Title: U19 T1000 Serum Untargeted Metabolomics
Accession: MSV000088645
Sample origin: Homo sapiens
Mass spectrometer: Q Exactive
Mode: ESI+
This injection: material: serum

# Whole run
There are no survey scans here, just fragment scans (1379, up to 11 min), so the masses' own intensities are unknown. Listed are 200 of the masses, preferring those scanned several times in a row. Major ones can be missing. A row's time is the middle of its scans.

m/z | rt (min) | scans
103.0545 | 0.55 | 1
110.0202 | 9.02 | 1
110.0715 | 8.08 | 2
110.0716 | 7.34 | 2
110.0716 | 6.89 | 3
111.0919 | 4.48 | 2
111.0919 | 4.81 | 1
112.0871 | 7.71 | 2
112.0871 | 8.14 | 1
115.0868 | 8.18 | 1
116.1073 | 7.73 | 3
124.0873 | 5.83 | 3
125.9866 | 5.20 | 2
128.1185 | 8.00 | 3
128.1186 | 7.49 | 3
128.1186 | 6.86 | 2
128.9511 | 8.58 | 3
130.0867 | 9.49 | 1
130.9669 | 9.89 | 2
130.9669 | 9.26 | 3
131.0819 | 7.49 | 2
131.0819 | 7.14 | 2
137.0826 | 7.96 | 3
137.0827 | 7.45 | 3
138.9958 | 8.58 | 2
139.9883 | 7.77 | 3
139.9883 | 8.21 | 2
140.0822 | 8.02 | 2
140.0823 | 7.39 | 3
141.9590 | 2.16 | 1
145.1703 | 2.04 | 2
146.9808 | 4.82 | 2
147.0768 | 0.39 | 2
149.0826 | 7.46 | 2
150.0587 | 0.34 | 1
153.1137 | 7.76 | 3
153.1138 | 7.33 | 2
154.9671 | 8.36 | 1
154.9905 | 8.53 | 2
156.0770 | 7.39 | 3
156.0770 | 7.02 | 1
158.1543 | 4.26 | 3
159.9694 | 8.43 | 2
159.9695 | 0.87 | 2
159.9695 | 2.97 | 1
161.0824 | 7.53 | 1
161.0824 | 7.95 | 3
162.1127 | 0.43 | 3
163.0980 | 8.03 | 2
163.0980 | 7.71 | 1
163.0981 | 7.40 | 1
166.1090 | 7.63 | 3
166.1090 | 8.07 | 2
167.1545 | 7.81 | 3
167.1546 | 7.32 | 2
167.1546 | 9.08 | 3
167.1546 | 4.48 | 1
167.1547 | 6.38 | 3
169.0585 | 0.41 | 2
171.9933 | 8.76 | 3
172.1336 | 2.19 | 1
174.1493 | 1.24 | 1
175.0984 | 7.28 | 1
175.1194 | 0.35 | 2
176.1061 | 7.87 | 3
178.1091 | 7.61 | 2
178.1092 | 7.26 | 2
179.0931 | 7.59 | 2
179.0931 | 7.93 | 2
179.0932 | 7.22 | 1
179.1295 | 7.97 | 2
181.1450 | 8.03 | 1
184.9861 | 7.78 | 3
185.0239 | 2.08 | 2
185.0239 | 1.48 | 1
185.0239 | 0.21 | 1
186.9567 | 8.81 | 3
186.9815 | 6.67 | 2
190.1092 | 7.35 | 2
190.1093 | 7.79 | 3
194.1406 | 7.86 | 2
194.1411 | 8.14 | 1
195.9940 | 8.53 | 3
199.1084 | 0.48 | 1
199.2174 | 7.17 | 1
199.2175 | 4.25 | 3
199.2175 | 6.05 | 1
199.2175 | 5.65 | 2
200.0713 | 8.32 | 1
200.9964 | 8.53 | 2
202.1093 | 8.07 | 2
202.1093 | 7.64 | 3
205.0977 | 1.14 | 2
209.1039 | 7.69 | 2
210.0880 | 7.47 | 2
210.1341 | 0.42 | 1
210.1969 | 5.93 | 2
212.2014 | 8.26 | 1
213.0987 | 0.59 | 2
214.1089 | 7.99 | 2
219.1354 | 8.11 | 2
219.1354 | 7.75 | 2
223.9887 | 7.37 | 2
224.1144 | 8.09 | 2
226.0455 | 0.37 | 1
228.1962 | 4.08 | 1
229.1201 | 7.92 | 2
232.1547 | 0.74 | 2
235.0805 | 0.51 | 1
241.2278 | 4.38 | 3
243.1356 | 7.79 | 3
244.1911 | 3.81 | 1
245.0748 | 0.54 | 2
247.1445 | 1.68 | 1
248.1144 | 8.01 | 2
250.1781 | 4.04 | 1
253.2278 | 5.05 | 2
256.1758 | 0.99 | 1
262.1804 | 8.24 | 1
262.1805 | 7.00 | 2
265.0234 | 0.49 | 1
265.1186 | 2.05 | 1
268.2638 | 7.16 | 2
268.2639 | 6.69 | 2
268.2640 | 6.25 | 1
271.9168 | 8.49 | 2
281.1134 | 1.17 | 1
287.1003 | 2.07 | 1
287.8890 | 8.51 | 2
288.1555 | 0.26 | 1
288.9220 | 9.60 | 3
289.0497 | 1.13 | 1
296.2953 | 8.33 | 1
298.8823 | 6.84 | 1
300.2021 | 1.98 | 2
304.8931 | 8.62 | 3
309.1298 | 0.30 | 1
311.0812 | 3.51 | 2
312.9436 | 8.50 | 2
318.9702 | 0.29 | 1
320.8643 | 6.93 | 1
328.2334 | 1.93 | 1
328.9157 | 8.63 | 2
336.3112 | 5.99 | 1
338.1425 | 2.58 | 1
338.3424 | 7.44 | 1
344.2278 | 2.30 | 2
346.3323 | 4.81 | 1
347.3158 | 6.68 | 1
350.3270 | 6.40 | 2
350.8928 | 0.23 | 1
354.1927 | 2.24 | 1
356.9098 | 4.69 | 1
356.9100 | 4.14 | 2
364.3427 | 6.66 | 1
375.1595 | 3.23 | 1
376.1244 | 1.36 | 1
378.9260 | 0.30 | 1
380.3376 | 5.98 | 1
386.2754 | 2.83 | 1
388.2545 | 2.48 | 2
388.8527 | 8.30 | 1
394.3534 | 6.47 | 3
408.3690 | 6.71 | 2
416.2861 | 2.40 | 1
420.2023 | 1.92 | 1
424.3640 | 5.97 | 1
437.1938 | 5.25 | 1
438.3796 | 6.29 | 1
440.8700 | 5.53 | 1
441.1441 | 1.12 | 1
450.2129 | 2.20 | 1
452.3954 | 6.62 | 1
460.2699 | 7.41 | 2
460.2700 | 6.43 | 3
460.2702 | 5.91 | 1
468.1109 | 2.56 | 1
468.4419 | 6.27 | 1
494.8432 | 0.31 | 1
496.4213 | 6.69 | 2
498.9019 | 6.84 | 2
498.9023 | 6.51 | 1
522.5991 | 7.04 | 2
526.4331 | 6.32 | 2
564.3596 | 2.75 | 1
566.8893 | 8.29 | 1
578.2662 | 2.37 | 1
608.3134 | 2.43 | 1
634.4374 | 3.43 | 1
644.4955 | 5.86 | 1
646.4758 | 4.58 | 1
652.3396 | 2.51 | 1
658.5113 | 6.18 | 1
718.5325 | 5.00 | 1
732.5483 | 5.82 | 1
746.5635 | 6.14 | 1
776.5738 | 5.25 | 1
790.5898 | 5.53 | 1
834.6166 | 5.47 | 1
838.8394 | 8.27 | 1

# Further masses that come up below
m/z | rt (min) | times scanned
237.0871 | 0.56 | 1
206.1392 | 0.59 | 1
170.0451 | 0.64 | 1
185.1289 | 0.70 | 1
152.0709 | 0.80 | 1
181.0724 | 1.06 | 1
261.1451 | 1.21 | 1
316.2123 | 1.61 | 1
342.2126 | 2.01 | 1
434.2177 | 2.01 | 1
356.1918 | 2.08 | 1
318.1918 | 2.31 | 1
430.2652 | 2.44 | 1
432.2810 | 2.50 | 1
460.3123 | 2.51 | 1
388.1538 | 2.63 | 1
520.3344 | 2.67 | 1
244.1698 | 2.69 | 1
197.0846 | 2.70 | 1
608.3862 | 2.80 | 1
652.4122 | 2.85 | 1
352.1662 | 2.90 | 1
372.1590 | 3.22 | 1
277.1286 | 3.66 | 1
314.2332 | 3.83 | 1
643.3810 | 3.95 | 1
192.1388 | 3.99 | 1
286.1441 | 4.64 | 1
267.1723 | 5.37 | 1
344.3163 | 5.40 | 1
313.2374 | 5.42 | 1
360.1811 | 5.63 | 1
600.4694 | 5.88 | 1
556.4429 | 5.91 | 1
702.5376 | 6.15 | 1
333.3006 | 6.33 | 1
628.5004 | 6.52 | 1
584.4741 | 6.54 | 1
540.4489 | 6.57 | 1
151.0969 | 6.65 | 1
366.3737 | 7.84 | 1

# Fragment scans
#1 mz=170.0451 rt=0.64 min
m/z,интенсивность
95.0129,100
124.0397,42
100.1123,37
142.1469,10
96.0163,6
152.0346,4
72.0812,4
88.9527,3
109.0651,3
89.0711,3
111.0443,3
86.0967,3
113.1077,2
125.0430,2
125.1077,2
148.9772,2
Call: Tentatively N-(2-furoyl)glycine, O=C(O)CNC(=O)c1ccco1 (C7H7NO4, [M+H]+). Estimated probability 0.65.
Assigned peaks: 95.0129 C5H3O2+ (loss of C2H5NO2) | 124.0397 C6H6NO2+ (loss of CH2O2)
Possible structures for C7H7NO4 [M+H]+ (probability): N-(2-furoyl)glycine, O=C(O)CNC(=O)c1ccco1 (0.65) | other (0.35)

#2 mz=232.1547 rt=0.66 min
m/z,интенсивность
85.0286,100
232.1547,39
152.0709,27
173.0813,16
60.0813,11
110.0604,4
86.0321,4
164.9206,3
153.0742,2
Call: [M]+ of CAR 4:0, C11H22NO4; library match, given at the level the spectrum supports. Branching and the place of the chain on the backbone are not determined.
Assigned peaks: 60.0813 C3H10N+ (loss of C8H12O4) | 85.0286 C4H5O2+ (loss of C7H17NO2) | 173.0813 C8H13O4+ (loss of C3H9N) | 232.1547 C11H22NO4+ precursor

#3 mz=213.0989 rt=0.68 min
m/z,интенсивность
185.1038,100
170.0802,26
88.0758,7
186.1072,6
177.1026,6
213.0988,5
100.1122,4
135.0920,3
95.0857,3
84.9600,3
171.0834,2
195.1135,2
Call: Tentatively CN(C=O)c1c(N)n(C)c(=O)n(C)c1=O (C8H12N4O3, [M+H]+). Estimated probability 0.69. Likely class: Diazines.
Assigned peaks: 88.0758 C4H10NO+ (loss of C4H3N3O2) | 170.0802 C6H10N4O2+• | 185.1038 C7H13N4O2+ (loss of CO) | 213.0988 C8H13N4O3+ precursor
Possible structures for C8H12N4O3 [M+H]+ (probability): CN(C=O)c1c(N)n(C)c(=O)n(C)c1=O (0.69) | other (0.31)

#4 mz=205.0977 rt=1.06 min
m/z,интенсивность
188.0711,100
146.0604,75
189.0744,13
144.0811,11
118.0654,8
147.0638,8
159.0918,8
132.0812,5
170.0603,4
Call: Putatively Tryptophan (C11H12N2O2, [M+H]+): NC(Cc1c[nH]c2ccccc12)C(=O)O Alternative with the same formula: O=C(O)CNCc1c[nH]c2ccccc12. Class: Organoheterocyclic compounds / Indoles and derivatives.
Assigned peaks: 118.0654 C8H8N+ (loss of C3H5NO2) | 132.0812 C9H10N+ (loss of C2H3NO2) | 144.0811 C10H10N+ (loss of CH3NO2) | 146.0604 C9H8NO+ (loss of C2H5NO) | 159.0918 C10H11N2+ (loss of CH2O2) | 170.0603 C11H8NO+ (loss of H2O + NH3) | 188.0711 C11H10NO2+ (loss of NH3)

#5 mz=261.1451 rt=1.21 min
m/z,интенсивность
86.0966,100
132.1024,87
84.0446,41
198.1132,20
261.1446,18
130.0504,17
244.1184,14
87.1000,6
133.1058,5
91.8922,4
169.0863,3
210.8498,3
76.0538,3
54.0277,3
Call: Putatively gamma-Glutamylleucine (C11H20N2O5, [M+H]+): CC(C)CC(NC(=O)CCC(N)C(=O)O)C(=O)O Stereochemistry is not determined. (Carboxylic acids and derivatives).
Assigned peaks: 84.0446 C4H6NO+ (loss of C7H15NO4) | 86.0966 C5H12N+ (loss of C6H9NO5) | 130.0504 C5H8NO3+ (loss of C6H13NO2) | 132.1024 C6H14NO2+ (loss of C5H7NO3) | 169.0863 C9H13O3+ (loss of C2H8N2O2) | 198.1132 C10H16NO3+ (loss of CH5NO2) | 244.1184 C11H18NO5+ (loss of NH3) | 261.1446 C11H21N2O5+ precursor

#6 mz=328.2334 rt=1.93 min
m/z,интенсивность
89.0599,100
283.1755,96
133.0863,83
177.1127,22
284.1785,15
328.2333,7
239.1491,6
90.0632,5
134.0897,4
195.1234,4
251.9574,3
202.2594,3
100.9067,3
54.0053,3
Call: Tentatively CCOCCOCCOCCOCCOCCOCCO (C14H30O7, [M+NH4]+). Estimated probability 0.62. Likely class: Organooxygen compounds.
Assigned peaks: 89.0599 C4H9O2+ | 133.0863 C6H13O3+ | 177.1127 C8H17O4+ | 195.1234 C8H19O5+ (loss of C6H15NO2) | 239.1491 C10H23O6+ (loss of C4H11NO) | 283.1755 C12H27O7+ (loss of C2H7N) | 328.2333 C14H34NO7+ precursor
Possible structures for C14H30O7 [M+NH4]+ (probability): CCOCCOCCOCCOCCOCCOCCO (0.62) | other (0.38)

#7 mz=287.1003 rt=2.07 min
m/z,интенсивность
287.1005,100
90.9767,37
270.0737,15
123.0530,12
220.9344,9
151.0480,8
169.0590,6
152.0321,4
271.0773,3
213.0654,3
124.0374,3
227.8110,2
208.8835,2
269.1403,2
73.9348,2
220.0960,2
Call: Phenylacetylglutamine, NC(=O)CCC(NC(=O)Cc1ccccc1)C(=O)O; C13H16N2O4, [M+Na]+. No standard was run.

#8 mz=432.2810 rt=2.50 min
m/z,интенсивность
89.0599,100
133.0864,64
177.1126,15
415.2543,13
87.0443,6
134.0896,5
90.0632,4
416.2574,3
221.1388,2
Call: Likely Nonaethylene glycol, OCCOCCOCCOCCOCCOCCOCCOCCOCCO (C18H38O10, [M+NH4]+). Estimated probability 0.88. Likely class: Organooxygen compounds.
Assigned peaks: 87.0443 C4H7O2+ | 89.0599 C4H9O2+ from *CCOCCO | 133.0864 C6H13O3+ from *CCOCCOCCO | 177.1126 C8H17O4+ from *CCOCCOCCOCCO | 415.2543 C18H39O10+ (loss of NH3)
Possible structures for C18H38O10 [M+NH4]+ (probability): Nonaethylene glycol, OCCOCCOCCOCCOCCOCCOCCOCCOCCO (0.88) | other (0.12)

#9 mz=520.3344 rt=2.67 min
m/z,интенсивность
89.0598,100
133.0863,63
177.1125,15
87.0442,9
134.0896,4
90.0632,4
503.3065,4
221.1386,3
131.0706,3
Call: Level 2: undecaethylene glycol | C22H46O12 | [M+NH4]+ | O(CCOCCOCCOCCOCCO)CCOCCOCCOCCOCCOCCO. Compound class: Organic oxygen compounds / Organooxygen compounds.
Assigned peaks: 87.0442 C4H7O2+ | 89.0598 C4H9O2+ from *CCOCCO | 131.0706 C6H11O3+ | 133.0863 C6H13O3+ from *CCOCCOCCO | 177.1125 C8H17O4+ from *CCOCCOCCOCCO | 221.1386 C10H21O5+ from *CCOCCOCCOCCOCCO | 503.3065 C22H47O12+ (loss of NH3)

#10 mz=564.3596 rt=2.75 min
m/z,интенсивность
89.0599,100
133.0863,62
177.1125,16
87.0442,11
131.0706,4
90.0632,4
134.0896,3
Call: Neutral formula C24H50O13 ([M+NH4]+); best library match dodecaethylene glycol, SMILES OCCOCCOCCOCCOCCOCCOCCOCCOCCOCCOCCOCCO. (Organic oxygen compounds / Organooxygen compounds).
Assigned peaks: 87.0442 C4H7O2+ | 89.0599 C4H9O2+ from *CCOCCO | 131.0706 C6H11O3+ | 133.0863 C6H13O3+ from *CCOCCOCCO | 177.1125 C8H17O4+ from *CCOCCOCCOCCO

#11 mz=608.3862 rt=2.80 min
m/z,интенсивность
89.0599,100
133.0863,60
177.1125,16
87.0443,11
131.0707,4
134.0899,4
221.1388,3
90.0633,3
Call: Formula C26H54O14, ion [M+NH4]+. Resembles HO-PEG13-OH (OCCOCCOCCOCCOCCOCCOCCOCCOCCOCCOCCOCCOCCO) but not peak for peak; possibly an isomer.
Assigned peaks: 87.0443 C4H7O2+ | 89.0599 C4H9O2+ | 133.0863 C6H13O3+ | 177.1125 C8H17O4+ | 221.1388 C10H21O5+

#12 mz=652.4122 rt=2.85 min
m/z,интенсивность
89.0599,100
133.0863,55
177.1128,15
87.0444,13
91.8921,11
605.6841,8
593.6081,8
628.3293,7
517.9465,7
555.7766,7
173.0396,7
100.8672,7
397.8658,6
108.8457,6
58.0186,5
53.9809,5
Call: Tentatively HO-PEG14-OH, OCCOCCOCCOCCOCCOCCOCCOCCOCCOCCOCCOCCOCCOCCO (C28H58O15, [M+NH4]+). This spectrum alone may not be enough to confirm it. Estimated probability 0.55.
Assigned peaks: 87.0444 C4H7O2+ | 89.0599 C4H9O2+ | 133.0863 C6H13O3+ | 177.1128 C8H17O4+
Possible structures for C28H58O15 [M+NH4]+ (probability): HO-PEG14-OH, OCCOCCOCCOCCOCCOCCOCCOCCOCCOCCOCCOCCOCCOCCO (0.55) | other (0.45)

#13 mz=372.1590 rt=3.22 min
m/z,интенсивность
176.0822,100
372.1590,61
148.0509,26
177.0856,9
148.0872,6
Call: Trazodone, O=c1n(CCCN2CCN(c3cccc(Cl)c3)CC2)nc2ccccn12; C19H22ClN5O, [M+H]+. No standard was run. Estimated probability 1.00.
Assigned peaks: 148.0509 C7H6N3O+ from *Cn1nc2ccccn2c1=O | 148.0872 C8H10N3+ | 176.0822 C9H10N3O+ from *CCCn1nc2ccccn2c1=O | 372.1590 C19H23ClN5O+ precursor
Possible structures for C19H22ClN5O [M+H]+ (probability): Trazodone, O=c1n(CCCN2CCN(c3cccc(Cl)c3)CC2)nc2ccccn12 (1.00) | other (0.00)

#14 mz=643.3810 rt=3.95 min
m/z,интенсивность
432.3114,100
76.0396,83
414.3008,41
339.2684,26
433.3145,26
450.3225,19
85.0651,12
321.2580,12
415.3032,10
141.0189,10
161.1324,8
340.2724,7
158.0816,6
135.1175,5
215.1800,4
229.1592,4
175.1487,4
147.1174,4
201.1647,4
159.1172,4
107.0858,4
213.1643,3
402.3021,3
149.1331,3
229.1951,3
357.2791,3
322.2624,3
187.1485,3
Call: [M+NH4]+ of C32H51NO11; a weak lead is Glycochenodeoxycholic acid 3-glucuronide, CC(CCC(=O)NCC(=O)O)C1CCC2C3C(O)CC4CC(OC5OC(C(=O)O)C(O)C(O)C5O)CCC4(C)C3CCC12C or something close to it. Estimated probability 0.53. Likely class: Steroids and steroid derivatives.
Assigned peaks: 76.0396 C2H6NO2+ | 85.0651 C5H9O+ | 135.1175 C10H15+ | 141.0189 C6H5O4+ | 158.0816 C7H12NO3+ | 161.1324 C12H17+ | 175.1487 C13H19+ | 215.1800 C16H23+ | 229.1592 C16H21O+ | 321.2580 C24H33+ | 339.2684 C24H35O+ | 414.3008 C26H40NO3+ | 432.3114 C26H42NO4+ | 450.3225 C26H44NO5+ (loss of C6H11NO6)
Possible structures for C32H51NO11 [M+NH4]+ (probability): Glycochenodeoxycholic acid 3-glucuronide, CC(CCC(=O)NCC(=O)O)C1CCC2C3C(O)CC4CC(OC5OC(C(=O)O)C(O)C(O)C5O)CCC4(C)C3CCC12C (0.33) | other (0.67)

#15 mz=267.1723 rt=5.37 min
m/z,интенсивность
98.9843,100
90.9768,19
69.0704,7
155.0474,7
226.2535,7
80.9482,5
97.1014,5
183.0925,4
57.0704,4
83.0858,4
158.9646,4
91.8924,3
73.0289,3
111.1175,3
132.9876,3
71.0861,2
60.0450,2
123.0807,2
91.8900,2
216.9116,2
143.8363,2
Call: Tentatively Tributyl phosphate, CCCCOP(=O)(OCCCC)OCCCC (C12H27O4P, [M+H]+). Estimated probability 0.61. Likely class: Organic phosphoric acids and derivatives.
Assigned peaks: 57.0704 C4H9+ | 69.0704 C5H9+ | 83.0858 C6H11+ | 97.1014 C7H13+ | 98.9843 H4O4P+ (loss of C12H24) | 155.0474 C4H12O4P+ (loss of C8H16)
Possible structures for C12H27O4P [M+H]+ (probability): Tributyl phosphate, CCCCOP(=O)(OCCCC)OCCCC (0.61) | Triisobutyl phosphate, CC(C)COP(=O)(OCC(C)C)OCC(C)C (0.06) | other (0.33)

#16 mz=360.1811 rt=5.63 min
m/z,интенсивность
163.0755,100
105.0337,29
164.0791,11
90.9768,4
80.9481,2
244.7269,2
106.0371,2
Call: Likely Di(propylene glycol) dibenzoate, CC(COCC(C)OC(=O)c1ccccc1)OC(=O)c1ccccc1 or a close isomer (C20H22O5, [M+NH4]+). Estimated probability 0.72. Likely class: Benzene and substituted derivatives. A better scan would help confirm this.
Assigned peaks: 105.0337 C7H5O+ | 163.0755 C10H11O2+ (loss of C10H15NO3)
Possible structures for C20H22O5 [M+NH4]+ (probability): Di(propylene glycol) dibenzoate, CC(COCC(C)OC(=O)c1ccccc1)OC(=O)c1ccccc1 (0.41) | 2-(2-benzoyloxypropoxy)propyl benzoate, CC(COC(=O)c1ccccc1)OCC(C)OC(=O)c1ccccc1 (0.15) | 2-(1-benzoyloxypropan-2-yloxy)propyl benzoate, CC(COC(=O)c1ccccc1)OC(C)COC(=O)c1ccccc1 (0.07) | 3-(3-benzoyloxypropoxy)propyl benzoate, O=C(OCCCOCCCOC(=O)c1ccccc1)c1ccccc1 (0.05) | other (0.32)

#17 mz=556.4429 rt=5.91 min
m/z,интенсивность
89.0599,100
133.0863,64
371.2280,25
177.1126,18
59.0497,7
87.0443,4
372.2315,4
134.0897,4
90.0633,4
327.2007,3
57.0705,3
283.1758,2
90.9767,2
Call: Likely Octaethylene glycol monododecyl ether, CCCCCCCCCCCCOCCOCCOCCOCCOCCOCCOCCOCCO or a close isomer (C28H58O9, [M+NH4]+). Estimated probability 0.73. Likely class: Organooxygen compounds.
Assigned peaks: 59.0497 C3H7O+ | 87.0443 C4H7O2+ | 89.0599 C4H9O2+ | 133.0863 C6H13O3+ | 177.1126 C8H17O4+ | 371.2280 C16H35O9+ (loss of C12H27N)

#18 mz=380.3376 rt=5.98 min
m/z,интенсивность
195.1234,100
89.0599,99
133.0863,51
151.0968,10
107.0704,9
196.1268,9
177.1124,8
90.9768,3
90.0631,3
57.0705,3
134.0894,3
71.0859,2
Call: [M+NH4]+ of C20H42O5; a weak lead is 3,6,9,12-Tetraoxatetracosan-1-ol, CCCCCCCCCCCCOCCOCCOCCOCCO or something close to it. Estimated probability 0.69. Likely class: Organooxygen compounds.
Assigned peaks: 107.0704 C4H11O3+ | 151.0968 C6H15O4+ | 195.1234 C8H19O5+ (loss of C12H27N)

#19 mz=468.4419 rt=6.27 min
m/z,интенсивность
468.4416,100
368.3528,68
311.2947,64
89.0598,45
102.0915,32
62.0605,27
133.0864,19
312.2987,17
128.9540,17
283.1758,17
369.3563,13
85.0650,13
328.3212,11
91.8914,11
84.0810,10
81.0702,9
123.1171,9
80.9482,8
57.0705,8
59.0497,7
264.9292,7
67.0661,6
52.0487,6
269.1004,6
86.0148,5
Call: [M+H]+ of C29H57NO3; a weak lead is CCCCCCCCCCCCCCCCCC(=O)OCCN1C(C)(C)CC(O)CC1(C)C or something close to it. Estimated probability 0.51. Likely class: Fatty Acyls.
Assigned peaks: 57.0705 C4H9+ | 59.0497 C3H7O+ | 62.0605 C2H8NO+ | 81.0702 C6H9+ | 84.0810 C5H10N+ | 85.0650 C5H9O+ | 102.0915 C5H12NO+ | 123.1171 C9H15+ | 311.2947 C20H39O2+ (loss of C9H19NO) | 328.3212 C20H42NO2+ (loss of C9H16O) | 368.3528 C23H46NO2+ (loss of C6H12O) | 468.4416 C29H58NO3+ precursor
Possible structures for C29H57NO3 [M+H]+ (probability): CCCCCCCCCCCCCCCCCC(=O)OCCN1C(C)(C)CC(O)CC1(C)C (0.39) | other (0.61)

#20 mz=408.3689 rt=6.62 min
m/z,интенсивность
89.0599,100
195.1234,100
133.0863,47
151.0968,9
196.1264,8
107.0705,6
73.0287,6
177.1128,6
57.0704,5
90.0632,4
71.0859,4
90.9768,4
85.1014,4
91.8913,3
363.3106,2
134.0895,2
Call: [M+NH4]+ of C22H46O5; a weak lead is 2-[2-[2-(2-tetradecoxyethoxy)ethoxy]ethoxy]ethanol, CCCCCCCCCCCCCCOCCOCCOCCOCCO or something close to it. Estimated probability 0.63. Likely class: Organooxygen compounds.
Assigned peaks: 57.0704 C4H9+ | 73.0287 C3H5O2+ | 107.0705 C4H11O3+ | 151.0968 C6H15O4+ | 195.1234 C8H19O5+

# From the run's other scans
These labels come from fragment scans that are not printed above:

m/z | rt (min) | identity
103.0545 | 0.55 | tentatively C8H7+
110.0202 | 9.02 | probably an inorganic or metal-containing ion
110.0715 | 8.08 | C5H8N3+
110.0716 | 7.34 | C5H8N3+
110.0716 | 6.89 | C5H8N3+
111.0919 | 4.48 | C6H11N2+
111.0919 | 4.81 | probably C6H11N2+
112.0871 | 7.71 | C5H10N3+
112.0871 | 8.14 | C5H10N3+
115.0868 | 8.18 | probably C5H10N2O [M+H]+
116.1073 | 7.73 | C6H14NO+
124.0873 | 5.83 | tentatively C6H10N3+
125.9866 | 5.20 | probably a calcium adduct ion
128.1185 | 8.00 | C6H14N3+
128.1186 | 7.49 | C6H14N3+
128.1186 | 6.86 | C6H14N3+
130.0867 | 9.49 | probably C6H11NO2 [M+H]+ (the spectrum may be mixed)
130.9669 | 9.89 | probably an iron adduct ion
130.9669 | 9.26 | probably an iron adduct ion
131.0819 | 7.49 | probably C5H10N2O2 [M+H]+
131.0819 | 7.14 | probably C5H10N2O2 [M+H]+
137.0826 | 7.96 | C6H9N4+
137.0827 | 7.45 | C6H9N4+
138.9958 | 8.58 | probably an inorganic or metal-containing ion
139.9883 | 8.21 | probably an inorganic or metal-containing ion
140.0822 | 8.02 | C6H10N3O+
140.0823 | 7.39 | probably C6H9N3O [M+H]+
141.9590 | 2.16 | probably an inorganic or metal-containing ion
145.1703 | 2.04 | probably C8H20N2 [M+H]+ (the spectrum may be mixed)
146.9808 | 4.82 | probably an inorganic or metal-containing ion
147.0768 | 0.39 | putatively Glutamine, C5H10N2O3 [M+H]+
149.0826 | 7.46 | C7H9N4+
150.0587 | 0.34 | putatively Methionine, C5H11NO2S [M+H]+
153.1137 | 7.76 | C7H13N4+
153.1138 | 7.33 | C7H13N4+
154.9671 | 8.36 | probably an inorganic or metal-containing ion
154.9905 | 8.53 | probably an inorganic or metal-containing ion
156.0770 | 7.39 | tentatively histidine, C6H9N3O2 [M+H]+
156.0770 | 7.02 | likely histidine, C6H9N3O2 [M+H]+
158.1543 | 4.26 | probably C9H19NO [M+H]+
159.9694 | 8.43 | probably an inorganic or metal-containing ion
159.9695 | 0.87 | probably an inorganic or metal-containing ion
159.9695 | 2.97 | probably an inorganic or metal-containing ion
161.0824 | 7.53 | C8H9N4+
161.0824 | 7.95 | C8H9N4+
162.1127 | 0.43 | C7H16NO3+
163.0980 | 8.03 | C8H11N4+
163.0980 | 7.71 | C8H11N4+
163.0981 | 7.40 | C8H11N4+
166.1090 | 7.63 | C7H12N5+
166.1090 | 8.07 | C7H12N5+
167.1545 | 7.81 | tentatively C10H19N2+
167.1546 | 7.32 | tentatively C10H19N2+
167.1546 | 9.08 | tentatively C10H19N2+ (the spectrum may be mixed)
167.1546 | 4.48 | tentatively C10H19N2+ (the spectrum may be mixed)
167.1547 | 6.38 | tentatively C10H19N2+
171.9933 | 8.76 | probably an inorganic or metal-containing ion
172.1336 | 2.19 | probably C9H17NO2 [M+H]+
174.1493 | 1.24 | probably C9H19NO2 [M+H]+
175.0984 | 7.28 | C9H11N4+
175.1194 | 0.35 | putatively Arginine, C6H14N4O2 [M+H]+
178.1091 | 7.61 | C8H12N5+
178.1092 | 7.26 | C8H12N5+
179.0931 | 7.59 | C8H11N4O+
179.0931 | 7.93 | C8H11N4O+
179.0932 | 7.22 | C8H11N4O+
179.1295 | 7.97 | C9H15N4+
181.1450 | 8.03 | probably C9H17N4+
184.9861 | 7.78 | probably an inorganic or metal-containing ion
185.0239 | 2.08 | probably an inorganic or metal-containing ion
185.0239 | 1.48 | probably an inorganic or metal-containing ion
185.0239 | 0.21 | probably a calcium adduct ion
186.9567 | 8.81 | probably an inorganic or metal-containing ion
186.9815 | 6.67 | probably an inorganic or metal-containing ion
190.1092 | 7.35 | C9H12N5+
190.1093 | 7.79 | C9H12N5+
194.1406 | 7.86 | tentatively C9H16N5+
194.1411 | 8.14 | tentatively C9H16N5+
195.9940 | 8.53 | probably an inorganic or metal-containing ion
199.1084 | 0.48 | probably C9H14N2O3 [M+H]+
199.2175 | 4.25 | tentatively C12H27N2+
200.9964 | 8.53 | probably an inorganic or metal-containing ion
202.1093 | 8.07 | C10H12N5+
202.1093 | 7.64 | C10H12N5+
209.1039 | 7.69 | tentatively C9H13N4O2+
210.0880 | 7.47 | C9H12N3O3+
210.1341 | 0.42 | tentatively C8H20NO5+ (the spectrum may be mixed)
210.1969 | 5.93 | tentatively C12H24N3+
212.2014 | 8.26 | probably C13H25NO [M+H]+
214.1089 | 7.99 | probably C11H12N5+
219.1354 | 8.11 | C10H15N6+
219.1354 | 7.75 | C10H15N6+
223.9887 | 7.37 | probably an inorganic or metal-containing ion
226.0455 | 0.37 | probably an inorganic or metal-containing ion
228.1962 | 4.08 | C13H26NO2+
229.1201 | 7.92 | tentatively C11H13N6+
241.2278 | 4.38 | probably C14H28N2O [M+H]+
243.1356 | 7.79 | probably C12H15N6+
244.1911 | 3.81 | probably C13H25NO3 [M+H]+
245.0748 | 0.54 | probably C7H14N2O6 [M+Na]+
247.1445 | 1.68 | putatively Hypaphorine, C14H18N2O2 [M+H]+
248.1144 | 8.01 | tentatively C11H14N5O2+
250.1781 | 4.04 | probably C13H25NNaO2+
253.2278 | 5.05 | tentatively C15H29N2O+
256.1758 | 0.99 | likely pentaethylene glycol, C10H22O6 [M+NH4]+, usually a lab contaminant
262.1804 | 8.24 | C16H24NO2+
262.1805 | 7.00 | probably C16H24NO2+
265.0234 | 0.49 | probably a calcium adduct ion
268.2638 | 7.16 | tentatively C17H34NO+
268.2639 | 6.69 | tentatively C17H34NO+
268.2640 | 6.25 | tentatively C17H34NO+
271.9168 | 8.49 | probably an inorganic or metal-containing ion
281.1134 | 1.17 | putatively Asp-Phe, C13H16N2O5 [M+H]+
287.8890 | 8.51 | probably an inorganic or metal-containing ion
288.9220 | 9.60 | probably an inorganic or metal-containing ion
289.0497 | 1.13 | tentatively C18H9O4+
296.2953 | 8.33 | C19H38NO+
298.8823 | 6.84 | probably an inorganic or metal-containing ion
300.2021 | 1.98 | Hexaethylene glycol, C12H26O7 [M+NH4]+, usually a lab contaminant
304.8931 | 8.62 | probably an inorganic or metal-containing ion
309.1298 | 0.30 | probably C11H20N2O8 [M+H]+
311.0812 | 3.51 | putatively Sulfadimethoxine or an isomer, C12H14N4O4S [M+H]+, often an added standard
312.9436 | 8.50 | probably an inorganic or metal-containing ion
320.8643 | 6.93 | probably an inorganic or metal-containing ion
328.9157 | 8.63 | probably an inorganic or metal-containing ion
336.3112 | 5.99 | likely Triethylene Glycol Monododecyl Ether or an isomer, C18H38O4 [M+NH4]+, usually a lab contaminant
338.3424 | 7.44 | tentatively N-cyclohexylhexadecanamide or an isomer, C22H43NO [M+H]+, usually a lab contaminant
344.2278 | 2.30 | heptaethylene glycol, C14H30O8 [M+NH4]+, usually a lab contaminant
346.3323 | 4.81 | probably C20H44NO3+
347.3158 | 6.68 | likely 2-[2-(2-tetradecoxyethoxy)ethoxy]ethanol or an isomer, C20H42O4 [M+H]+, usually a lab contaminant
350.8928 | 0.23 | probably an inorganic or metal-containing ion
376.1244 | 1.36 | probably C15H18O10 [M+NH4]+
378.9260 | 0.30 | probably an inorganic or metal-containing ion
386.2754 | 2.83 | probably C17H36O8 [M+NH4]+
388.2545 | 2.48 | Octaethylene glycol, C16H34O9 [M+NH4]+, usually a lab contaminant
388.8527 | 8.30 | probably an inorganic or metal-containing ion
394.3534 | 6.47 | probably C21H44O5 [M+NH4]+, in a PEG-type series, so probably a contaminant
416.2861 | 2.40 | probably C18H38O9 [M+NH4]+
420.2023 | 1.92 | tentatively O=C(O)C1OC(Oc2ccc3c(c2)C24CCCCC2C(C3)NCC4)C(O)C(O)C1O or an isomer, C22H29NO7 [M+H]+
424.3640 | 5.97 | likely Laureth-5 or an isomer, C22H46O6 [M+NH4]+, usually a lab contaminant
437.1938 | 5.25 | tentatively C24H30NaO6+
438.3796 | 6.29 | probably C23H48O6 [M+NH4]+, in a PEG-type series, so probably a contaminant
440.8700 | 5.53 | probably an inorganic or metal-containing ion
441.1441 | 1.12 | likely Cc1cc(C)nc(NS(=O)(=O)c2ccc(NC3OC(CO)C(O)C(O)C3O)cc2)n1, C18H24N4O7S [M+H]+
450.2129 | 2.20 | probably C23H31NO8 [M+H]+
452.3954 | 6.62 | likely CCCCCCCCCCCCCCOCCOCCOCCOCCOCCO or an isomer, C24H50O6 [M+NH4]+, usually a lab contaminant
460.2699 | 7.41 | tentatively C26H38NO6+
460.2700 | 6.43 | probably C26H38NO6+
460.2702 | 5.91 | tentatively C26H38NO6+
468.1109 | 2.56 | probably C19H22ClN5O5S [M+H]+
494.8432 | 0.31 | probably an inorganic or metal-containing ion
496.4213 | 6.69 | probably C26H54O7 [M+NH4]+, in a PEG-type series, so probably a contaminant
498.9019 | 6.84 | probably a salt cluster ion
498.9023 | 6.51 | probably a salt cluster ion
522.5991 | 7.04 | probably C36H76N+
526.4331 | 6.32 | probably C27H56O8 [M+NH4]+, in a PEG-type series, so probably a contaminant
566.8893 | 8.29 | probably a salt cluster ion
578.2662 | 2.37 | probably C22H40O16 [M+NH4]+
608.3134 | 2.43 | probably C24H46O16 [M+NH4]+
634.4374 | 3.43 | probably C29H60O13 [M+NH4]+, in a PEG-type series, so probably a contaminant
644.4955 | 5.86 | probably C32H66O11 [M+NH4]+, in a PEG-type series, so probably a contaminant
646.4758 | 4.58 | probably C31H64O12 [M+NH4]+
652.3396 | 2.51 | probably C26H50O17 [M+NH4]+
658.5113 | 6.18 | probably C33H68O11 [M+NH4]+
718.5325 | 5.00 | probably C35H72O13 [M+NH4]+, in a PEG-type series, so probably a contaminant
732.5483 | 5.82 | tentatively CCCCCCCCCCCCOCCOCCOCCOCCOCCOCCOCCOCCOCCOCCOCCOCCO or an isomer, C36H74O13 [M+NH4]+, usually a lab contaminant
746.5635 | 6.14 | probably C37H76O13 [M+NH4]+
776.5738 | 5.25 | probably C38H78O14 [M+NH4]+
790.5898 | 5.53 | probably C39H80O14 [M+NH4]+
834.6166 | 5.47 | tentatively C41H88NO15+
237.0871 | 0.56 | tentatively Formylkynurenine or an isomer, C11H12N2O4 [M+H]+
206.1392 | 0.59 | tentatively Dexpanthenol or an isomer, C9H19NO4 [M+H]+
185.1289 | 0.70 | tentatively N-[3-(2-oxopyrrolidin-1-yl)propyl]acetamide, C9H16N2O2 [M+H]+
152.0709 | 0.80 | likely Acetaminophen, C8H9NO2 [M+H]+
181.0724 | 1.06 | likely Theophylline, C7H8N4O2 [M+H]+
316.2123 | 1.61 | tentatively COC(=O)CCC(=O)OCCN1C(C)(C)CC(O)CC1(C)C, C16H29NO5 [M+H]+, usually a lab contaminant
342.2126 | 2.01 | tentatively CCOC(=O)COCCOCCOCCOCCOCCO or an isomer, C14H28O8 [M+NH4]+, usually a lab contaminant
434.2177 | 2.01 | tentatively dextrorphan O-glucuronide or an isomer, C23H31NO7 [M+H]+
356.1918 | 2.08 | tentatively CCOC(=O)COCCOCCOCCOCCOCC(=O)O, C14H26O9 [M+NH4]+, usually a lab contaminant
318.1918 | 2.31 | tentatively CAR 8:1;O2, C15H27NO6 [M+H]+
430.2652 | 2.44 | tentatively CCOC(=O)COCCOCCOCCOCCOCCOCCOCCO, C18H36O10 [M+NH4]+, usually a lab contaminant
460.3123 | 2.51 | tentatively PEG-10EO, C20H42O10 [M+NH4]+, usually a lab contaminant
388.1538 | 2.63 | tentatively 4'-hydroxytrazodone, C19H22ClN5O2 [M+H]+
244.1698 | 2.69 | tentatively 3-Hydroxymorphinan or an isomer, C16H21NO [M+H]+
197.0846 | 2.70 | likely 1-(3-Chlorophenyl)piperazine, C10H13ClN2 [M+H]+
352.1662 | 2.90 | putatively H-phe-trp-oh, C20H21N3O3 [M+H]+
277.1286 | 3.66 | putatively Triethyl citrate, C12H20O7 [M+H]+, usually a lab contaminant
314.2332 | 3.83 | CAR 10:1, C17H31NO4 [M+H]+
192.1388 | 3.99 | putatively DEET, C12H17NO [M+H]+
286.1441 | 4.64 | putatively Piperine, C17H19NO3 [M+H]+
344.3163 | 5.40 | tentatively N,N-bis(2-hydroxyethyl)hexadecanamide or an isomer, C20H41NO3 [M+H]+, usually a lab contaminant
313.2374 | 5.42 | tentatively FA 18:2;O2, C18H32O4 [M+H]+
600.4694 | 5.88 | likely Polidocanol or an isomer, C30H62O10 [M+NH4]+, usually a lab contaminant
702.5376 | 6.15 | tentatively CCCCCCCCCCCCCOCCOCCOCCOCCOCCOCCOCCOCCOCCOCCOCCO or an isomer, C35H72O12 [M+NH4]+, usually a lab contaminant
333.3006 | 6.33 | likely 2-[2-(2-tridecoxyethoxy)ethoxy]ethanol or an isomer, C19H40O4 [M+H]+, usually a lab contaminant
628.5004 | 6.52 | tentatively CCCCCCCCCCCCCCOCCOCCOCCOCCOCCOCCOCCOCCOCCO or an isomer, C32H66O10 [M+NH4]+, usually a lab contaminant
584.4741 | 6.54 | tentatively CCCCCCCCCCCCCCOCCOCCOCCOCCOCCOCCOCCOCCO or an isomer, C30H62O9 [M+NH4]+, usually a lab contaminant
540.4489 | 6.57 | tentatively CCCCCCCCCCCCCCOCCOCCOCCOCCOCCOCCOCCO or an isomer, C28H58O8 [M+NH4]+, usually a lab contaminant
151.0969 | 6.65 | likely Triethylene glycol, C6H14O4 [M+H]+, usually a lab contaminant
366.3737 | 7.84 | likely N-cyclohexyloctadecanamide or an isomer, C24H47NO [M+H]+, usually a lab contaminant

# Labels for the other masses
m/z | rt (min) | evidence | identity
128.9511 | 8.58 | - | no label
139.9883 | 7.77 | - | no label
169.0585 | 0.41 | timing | probably [M+Na]+ of the molecule that gives 147.0768 (putatively Glutamine)
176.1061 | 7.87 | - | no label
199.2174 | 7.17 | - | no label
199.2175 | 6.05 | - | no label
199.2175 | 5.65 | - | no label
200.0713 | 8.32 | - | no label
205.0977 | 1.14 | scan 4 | putatively Tryptophan or an isomer, C11H12N2O2 [M+H]+
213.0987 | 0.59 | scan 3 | tentatively CN(C=O)c1c(N)n(C)c(=O)n(C)c1=O, C8H12N4O3 [M+H]+
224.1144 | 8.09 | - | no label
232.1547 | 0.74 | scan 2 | putatively CAR 4:0, C11H22NO4 [M]+
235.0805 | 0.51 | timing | probably [M+Na]+ of the molecule that gives 213.0987 (tentatively CN(C=O)c1c(N)n(C)c(=O)n(C)c1=O)
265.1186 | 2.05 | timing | probably [M+H]+ of the molecule that gives 287.1003 (likely Phenylacetylglutamine)
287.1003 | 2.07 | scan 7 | likely Phenylacetylglutamine, C13H16N2O4 [M+Na]+
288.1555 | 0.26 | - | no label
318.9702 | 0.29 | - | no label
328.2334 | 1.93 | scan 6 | tentatively CCOCCOCCOCCOCCOCCOCCO, C14H30O7 [M+NH4]+, usually a lab contaminant
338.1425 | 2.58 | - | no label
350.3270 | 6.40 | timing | probably [M+NH4]+ of the molecule that gives 333.3006 (likely 2-[2-(2-tridecoxyethoxy)ethoxy]ethanol or an isomer), usually a lab contaminant
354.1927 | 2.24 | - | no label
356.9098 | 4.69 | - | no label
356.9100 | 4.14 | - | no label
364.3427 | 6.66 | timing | probably [M+NH4]+ of the molecule that gives 347.3158 (likely 2-[2-(2-tetradecoxyethoxy)ethoxy]ethanol or an isomer), usually a lab contaminant
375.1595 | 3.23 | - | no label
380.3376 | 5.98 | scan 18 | tentatively 3,6,9,12-Tetraoxatetracosan-1-ol or an isomer, C20H42O5 [M+NH4]+, usually a lab contaminant
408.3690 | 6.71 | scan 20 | tentatively 2-[2-[2-(2-tetradecoxyethoxy)ethoxy]ethoxy]ethanol or an isomer, C22H46O5 [M+NH4]+, usually a lab contaminant
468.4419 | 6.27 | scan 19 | tentatively CCCCCCCCCCCCCCCCCC(=O)OCCN1C(C)(C)CC(O)CC1(C)C or an isomer, C29H57NO3 [M+H]+, usually a lab contaminant
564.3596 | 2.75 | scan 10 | putatively dodecaethylene glycol, C24H50O13 [M+NH4]+, usually a lab contaminant
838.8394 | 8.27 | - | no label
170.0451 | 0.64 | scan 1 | tentatively N-(2-furoyl)glycine, C7H7NO4 [M+H]+
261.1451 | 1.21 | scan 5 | putatively gamma-Glutamylleucine or an isomer, C11H20N2O5 [M+H]+
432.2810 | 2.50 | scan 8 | likely Nonaethylene glycol, C18H38O10 [M+NH4]+, usually a lab contaminant
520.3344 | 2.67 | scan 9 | putatively undecaethylene glycol, C22H46O12 [M+NH4]+, usually a lab contaminant
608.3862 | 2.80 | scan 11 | tentatively HO-PEG13-OH or an isomer, C26H54O14 [M+NH4]+, usually a lab contaminant
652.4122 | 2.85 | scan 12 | tentatively HO-PEG14-OH, C28H58O15 [M+NH4]+, usually a lab contaminant
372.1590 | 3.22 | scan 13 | Trazodone, C19H22ClN5O [M+H]+
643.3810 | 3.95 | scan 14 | tentatively Glycochenodeoxycholic acid 3-glucuronide or an isomer, C32H51NO11 [M+NH4]+
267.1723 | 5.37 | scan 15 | tentatively Tributyl phosphate, C12H27O4P [M+H]+, usually a lab contaminant
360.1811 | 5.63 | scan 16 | likely Di(propylene glycol) dibenzoate or an isomer, C20H22O5 [M+NH4]+, usually a lab contaminant
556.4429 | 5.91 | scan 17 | likely Octaethylene glycol monododecyl ether or an isomer, C28H58O9 [M+NH4]+, usually a lab contaminant

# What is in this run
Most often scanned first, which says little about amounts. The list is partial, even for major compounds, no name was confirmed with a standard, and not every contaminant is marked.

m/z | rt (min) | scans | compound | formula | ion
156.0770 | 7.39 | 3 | tentatively histidine | C6H9N3O2 | [M+H]+
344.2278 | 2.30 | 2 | heptaethylene glycol, usually a lab contaminant | C14H30O8 | [M+NH4]+
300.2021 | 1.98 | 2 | Hexaethylene glycol, usually a lab contaminant | C12H26O7 | [M+NH4]+
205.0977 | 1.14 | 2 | putatively Tryptophan or an isomer | C11H12N2O2 | [M+H]+
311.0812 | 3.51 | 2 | putatively Sulfadimethoxine or an isomer, often an added standard | C12H14N4O4S | [M+H]+
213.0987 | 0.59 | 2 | tentatively CN(C=O)c1c(N)n(C)c(=O)n(C)c1=O | C8H12N4O3 | [M+H]+
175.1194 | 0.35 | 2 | putatively Arginine | C6H14N4O2 | [M+H]+
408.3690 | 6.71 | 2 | tentatively 2-[2-[2-(2-tetradecoxyethoxy)ethoxy]ethoxy]ethanol or an isomer, usually a lab contaminant | C22H46O5 | [M+NH4]+
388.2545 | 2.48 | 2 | Octaethylene glycol, usually a lab contaminant | C16H34O9 | [M+NH4]+
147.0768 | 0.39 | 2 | putatively Glutamine | C5H10N2O3 | [M+H]+
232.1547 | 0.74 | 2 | putatively CAR 4:0 | C11H22NO4 | [M]+
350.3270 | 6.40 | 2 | likely 2-[2-(2-tridecoxyethoxy)ethoxy]ethanol or an isomer, usually a lab contaminant | C19H40O4 | probably [M+NH4]+
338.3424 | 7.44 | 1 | tentatively N-cyclohexylhexadecanamide or an isomer, usually a lab contaminant | C22H43NO | [M+H]+
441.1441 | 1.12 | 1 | likely Cc1cc(C)nc(NS(=O)(=O)c2ccc(NC3OC(CO)C(O)C(O)C3O)cc2)n1 | C18H24N4O7S | [M+H]+
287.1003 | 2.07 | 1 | likely Phenylacetylglutamine | C13H16N2O4 | [M+Na]+
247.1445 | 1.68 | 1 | putatively Hypaphorine | C14H18N2O2 | [M+H]+
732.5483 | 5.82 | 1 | tentatively CCCCCCCCCCCCOCCOCCOCCOCCOCCOCCOCCOCCOCCOCCOCCOCCO or an isomer, usually a lab contaminant | C36H74O13 | [M+NH4]+
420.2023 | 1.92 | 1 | tentatively O=C(O)C1OC(Oc2ccc3c(c2)C24CCCCC2C(C3)NCC4)C(O)C(O)C1O or an isomer | C22H29NO7 | [M+H]+
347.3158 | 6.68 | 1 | likely 2-[2-(2-tetradecoxyethoxy)ethoxy]ethanol or an isomer, usually a lab contaminant | C20H42O4 | [M+H]+
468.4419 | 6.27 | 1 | tentatively CCCCCCCCCCCCCCCCCC(=O)OCCN1C(C)(C)CC(O)CC1(C)C or an isomer, usually a lab contaminant | C29H57NO3 | [M+H]+
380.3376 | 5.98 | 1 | tentatively 3,6,9,12-Tetraoxatetracosan-1-ol or an isomer, usually a lab contaminant | C20H42O5 | [M+NH4]+
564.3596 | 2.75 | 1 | putatively dodecaethylene glycol, usually a lab contaminant | C24H50O13 | [M+NH4]+
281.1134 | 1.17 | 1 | putatively Asp-Phe | C13H16N2O5 | [M+H]+
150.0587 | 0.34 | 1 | putatively Methionine | C5H11NO2S | [M+H]+
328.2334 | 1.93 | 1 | tentatively CCOCCOCCOCCOCCOCCOCCO, usually a lab contaminant | C14H30O7 | [M+NH4]+
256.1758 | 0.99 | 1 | likely pentaethylene glycol, usually a lab contaminant | C10H22O6 | [M+NH4]+
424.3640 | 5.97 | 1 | likely Laureth-5 or an isomer, usually a lab contaminant | C22H46O6 | [M+NH4]+
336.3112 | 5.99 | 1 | likely Triethylene Glycol Monododecyl Ether or an isomer, usually a lab contaminant | C18H38O4 | [M+NH4]+
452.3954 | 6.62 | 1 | likely CCCCCCCCCCCCCCOCCOCCOCCOCCOCCO or an isomer, usually a lab contaminant | C24H50O6 | [M+NH4]+
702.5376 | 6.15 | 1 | tentatively CCCCCCCCCCCCCOCCOCCOCCOCCOCCOCCOCCOCCOCCOCCOCCO or an isomer, usually a lab contaminant | C35H72O12 | [M+NH4]+
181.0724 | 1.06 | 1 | likely Theophylline | C7H8N4O2 | [M+H]+
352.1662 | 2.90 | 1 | putatively H-phe-trp-oh | C20H21N3O3 | [M+H]+
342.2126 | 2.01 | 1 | tentatively CCOC(=O)COCCOCCOCCOCCOCCO or an isomer, usually a lab contaminant | C14H28O8 | [M+NH4]+
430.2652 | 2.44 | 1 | tentatively CCOC(=O)COCCOCCOCCOCCOCCOCCOCCO, usually a lab contaminant | C18H36O10 | [M+NH4]+
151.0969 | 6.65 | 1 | likely Triethylene glycol, usually a lab contaminant | C6H14O4 | [M+H]+
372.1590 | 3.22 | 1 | Trazodone | C19H22ClN5O | [M+H]+
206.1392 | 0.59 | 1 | tentatively Dexpanthenol or an isomer | C9H19NO4 | [M+H]+
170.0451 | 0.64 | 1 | tentatively N-(2-furoyl)glycine | C7H7NO4 | [M+H]+
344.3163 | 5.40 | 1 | tentatively N,N-bis(2-hydroxyethyl)hexadecanamide or an isomer, usually a lab contaminant | C20H41NO3 | [M+H]+
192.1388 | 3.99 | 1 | putatively DEET | C12H17NO | [M+H]+
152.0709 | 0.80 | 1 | likely Acetaminophen | C8H9NO2 | [M+H]+
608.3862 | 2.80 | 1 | tentatively HO-PEG13-OH or an isomer, usually a lab contaminant | C26H54O14 | [M+NH4]+
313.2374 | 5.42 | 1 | tentatively FA 18:2;O2 | C18H32O4 | [M+H]+
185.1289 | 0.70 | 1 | tentatively N-[3-(2-oxopyrrolidin-1-yl)propyl]acetamide | C9H16N2O2 | [M+H]+
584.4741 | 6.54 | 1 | tentatively CCCCCCCCCCCCCCOCCOCCOCCOCCOCCOCCOCCOCCO or an isomer, usually a lab contaminant | C30H62O9 | [M+NH4]+
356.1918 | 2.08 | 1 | tentatively CCOC(=O)COCCOCCOCCOCCOCC(=O)O, usually a lab contaminant | C14H26O9 | [M+NH4]+
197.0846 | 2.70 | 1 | likely 1-(3-Chlorophenyl)piperazine | C10H13ClN2 | [M+H]+
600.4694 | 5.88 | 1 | likely Polidocanol or an isomer, usually a lab contaminant | C30H62O10 | [M+NH4]+
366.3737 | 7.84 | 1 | likely N-cyclohexyloctadecanamide or an isomer, usually a lab contaminant | C24H47NO | [M+H]+
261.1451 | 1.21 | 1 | putatively gamma-Glutamylleucine or an isomer | C11H20N2O5 | [M+H]+
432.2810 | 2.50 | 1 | likely Nonaethylene glycol, usually a lab contaminant | C18H38O10 | [M+NH4]+
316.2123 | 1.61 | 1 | tentatively COC(=O)CCC(=O)OCCN1C(C)(C)CC(O)CC1(C)C, usually a lab contaminant | C16H29NO5 | [M+H]+
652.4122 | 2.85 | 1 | tentatively HO-PEG14-OH, usually a lab contaminant | C28H58O15 | [M+NH4]+
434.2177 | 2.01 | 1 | tentatively dextrorphan O-glucuronide or an isomer | C23H31NO7 | [M+H]+
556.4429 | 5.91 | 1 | likely Octaethylene glycol monododecyl ether or an isomer, usually a lab contaminant | C28H58O9 | [M+NH4]+
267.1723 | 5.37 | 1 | tentatively Tributyl phosphate, usually a lab contaminant | C12H27O4P | [M+H]+
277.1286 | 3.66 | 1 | putatively Triethyl citrate, usually a lab contaminant | C12H20O7 | [M+H]+
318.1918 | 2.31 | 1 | tentatively CAR 8:1;O2 | C15H27NO6 | [M+H]+
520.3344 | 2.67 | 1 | putatively undecaethylene glycol, usually a lab contaminant | C22H46O12 | [M+NH4]+
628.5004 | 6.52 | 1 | tentatively CCCCCCCCCCCCCCOCCOCCOCCOCCOCCOCCOCCOCCOCCO or an isomer, usually a lab contaminant | C32H66O10 | [M+NH4]+
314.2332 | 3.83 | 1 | CAR 10:1 | C17H31NO4 | [M+H]+
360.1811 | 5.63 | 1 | likely Di(propylene glycol) dibenzoate or an isomer, usually a lab contaminant | C20H22O5 | [M+NH4]+
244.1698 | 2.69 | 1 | tentatively 3-Hydroxymorphinan or an isomer | C16H21NO | [M+H]+
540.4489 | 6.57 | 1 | tentatively CCCCCCCCCCCCCCOCCOCCOCCOCCOCCOCCOCCO or an isomer, usually a lab contaminant | C28H58O8 | [M+NH4]+
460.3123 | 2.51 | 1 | tentatively PEG-10EO, usually a lab contaminant | C20H42O10 | [M+NH4]+
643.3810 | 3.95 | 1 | tentatively Glycochenodeoxycholic acid 3-glucuronide or an isomer | C32H51NO11 | [M+NH4]+
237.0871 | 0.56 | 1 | tentatively Formylkynurenine or an isomer | C11H12N2O4 | [M+H]+
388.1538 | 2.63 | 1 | tentatively 4'-hydroxytrazodone | C19H22ClN5O2 | [M+H]+
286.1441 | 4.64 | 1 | putatively Piperine | C17H19NO3 | [M+H]+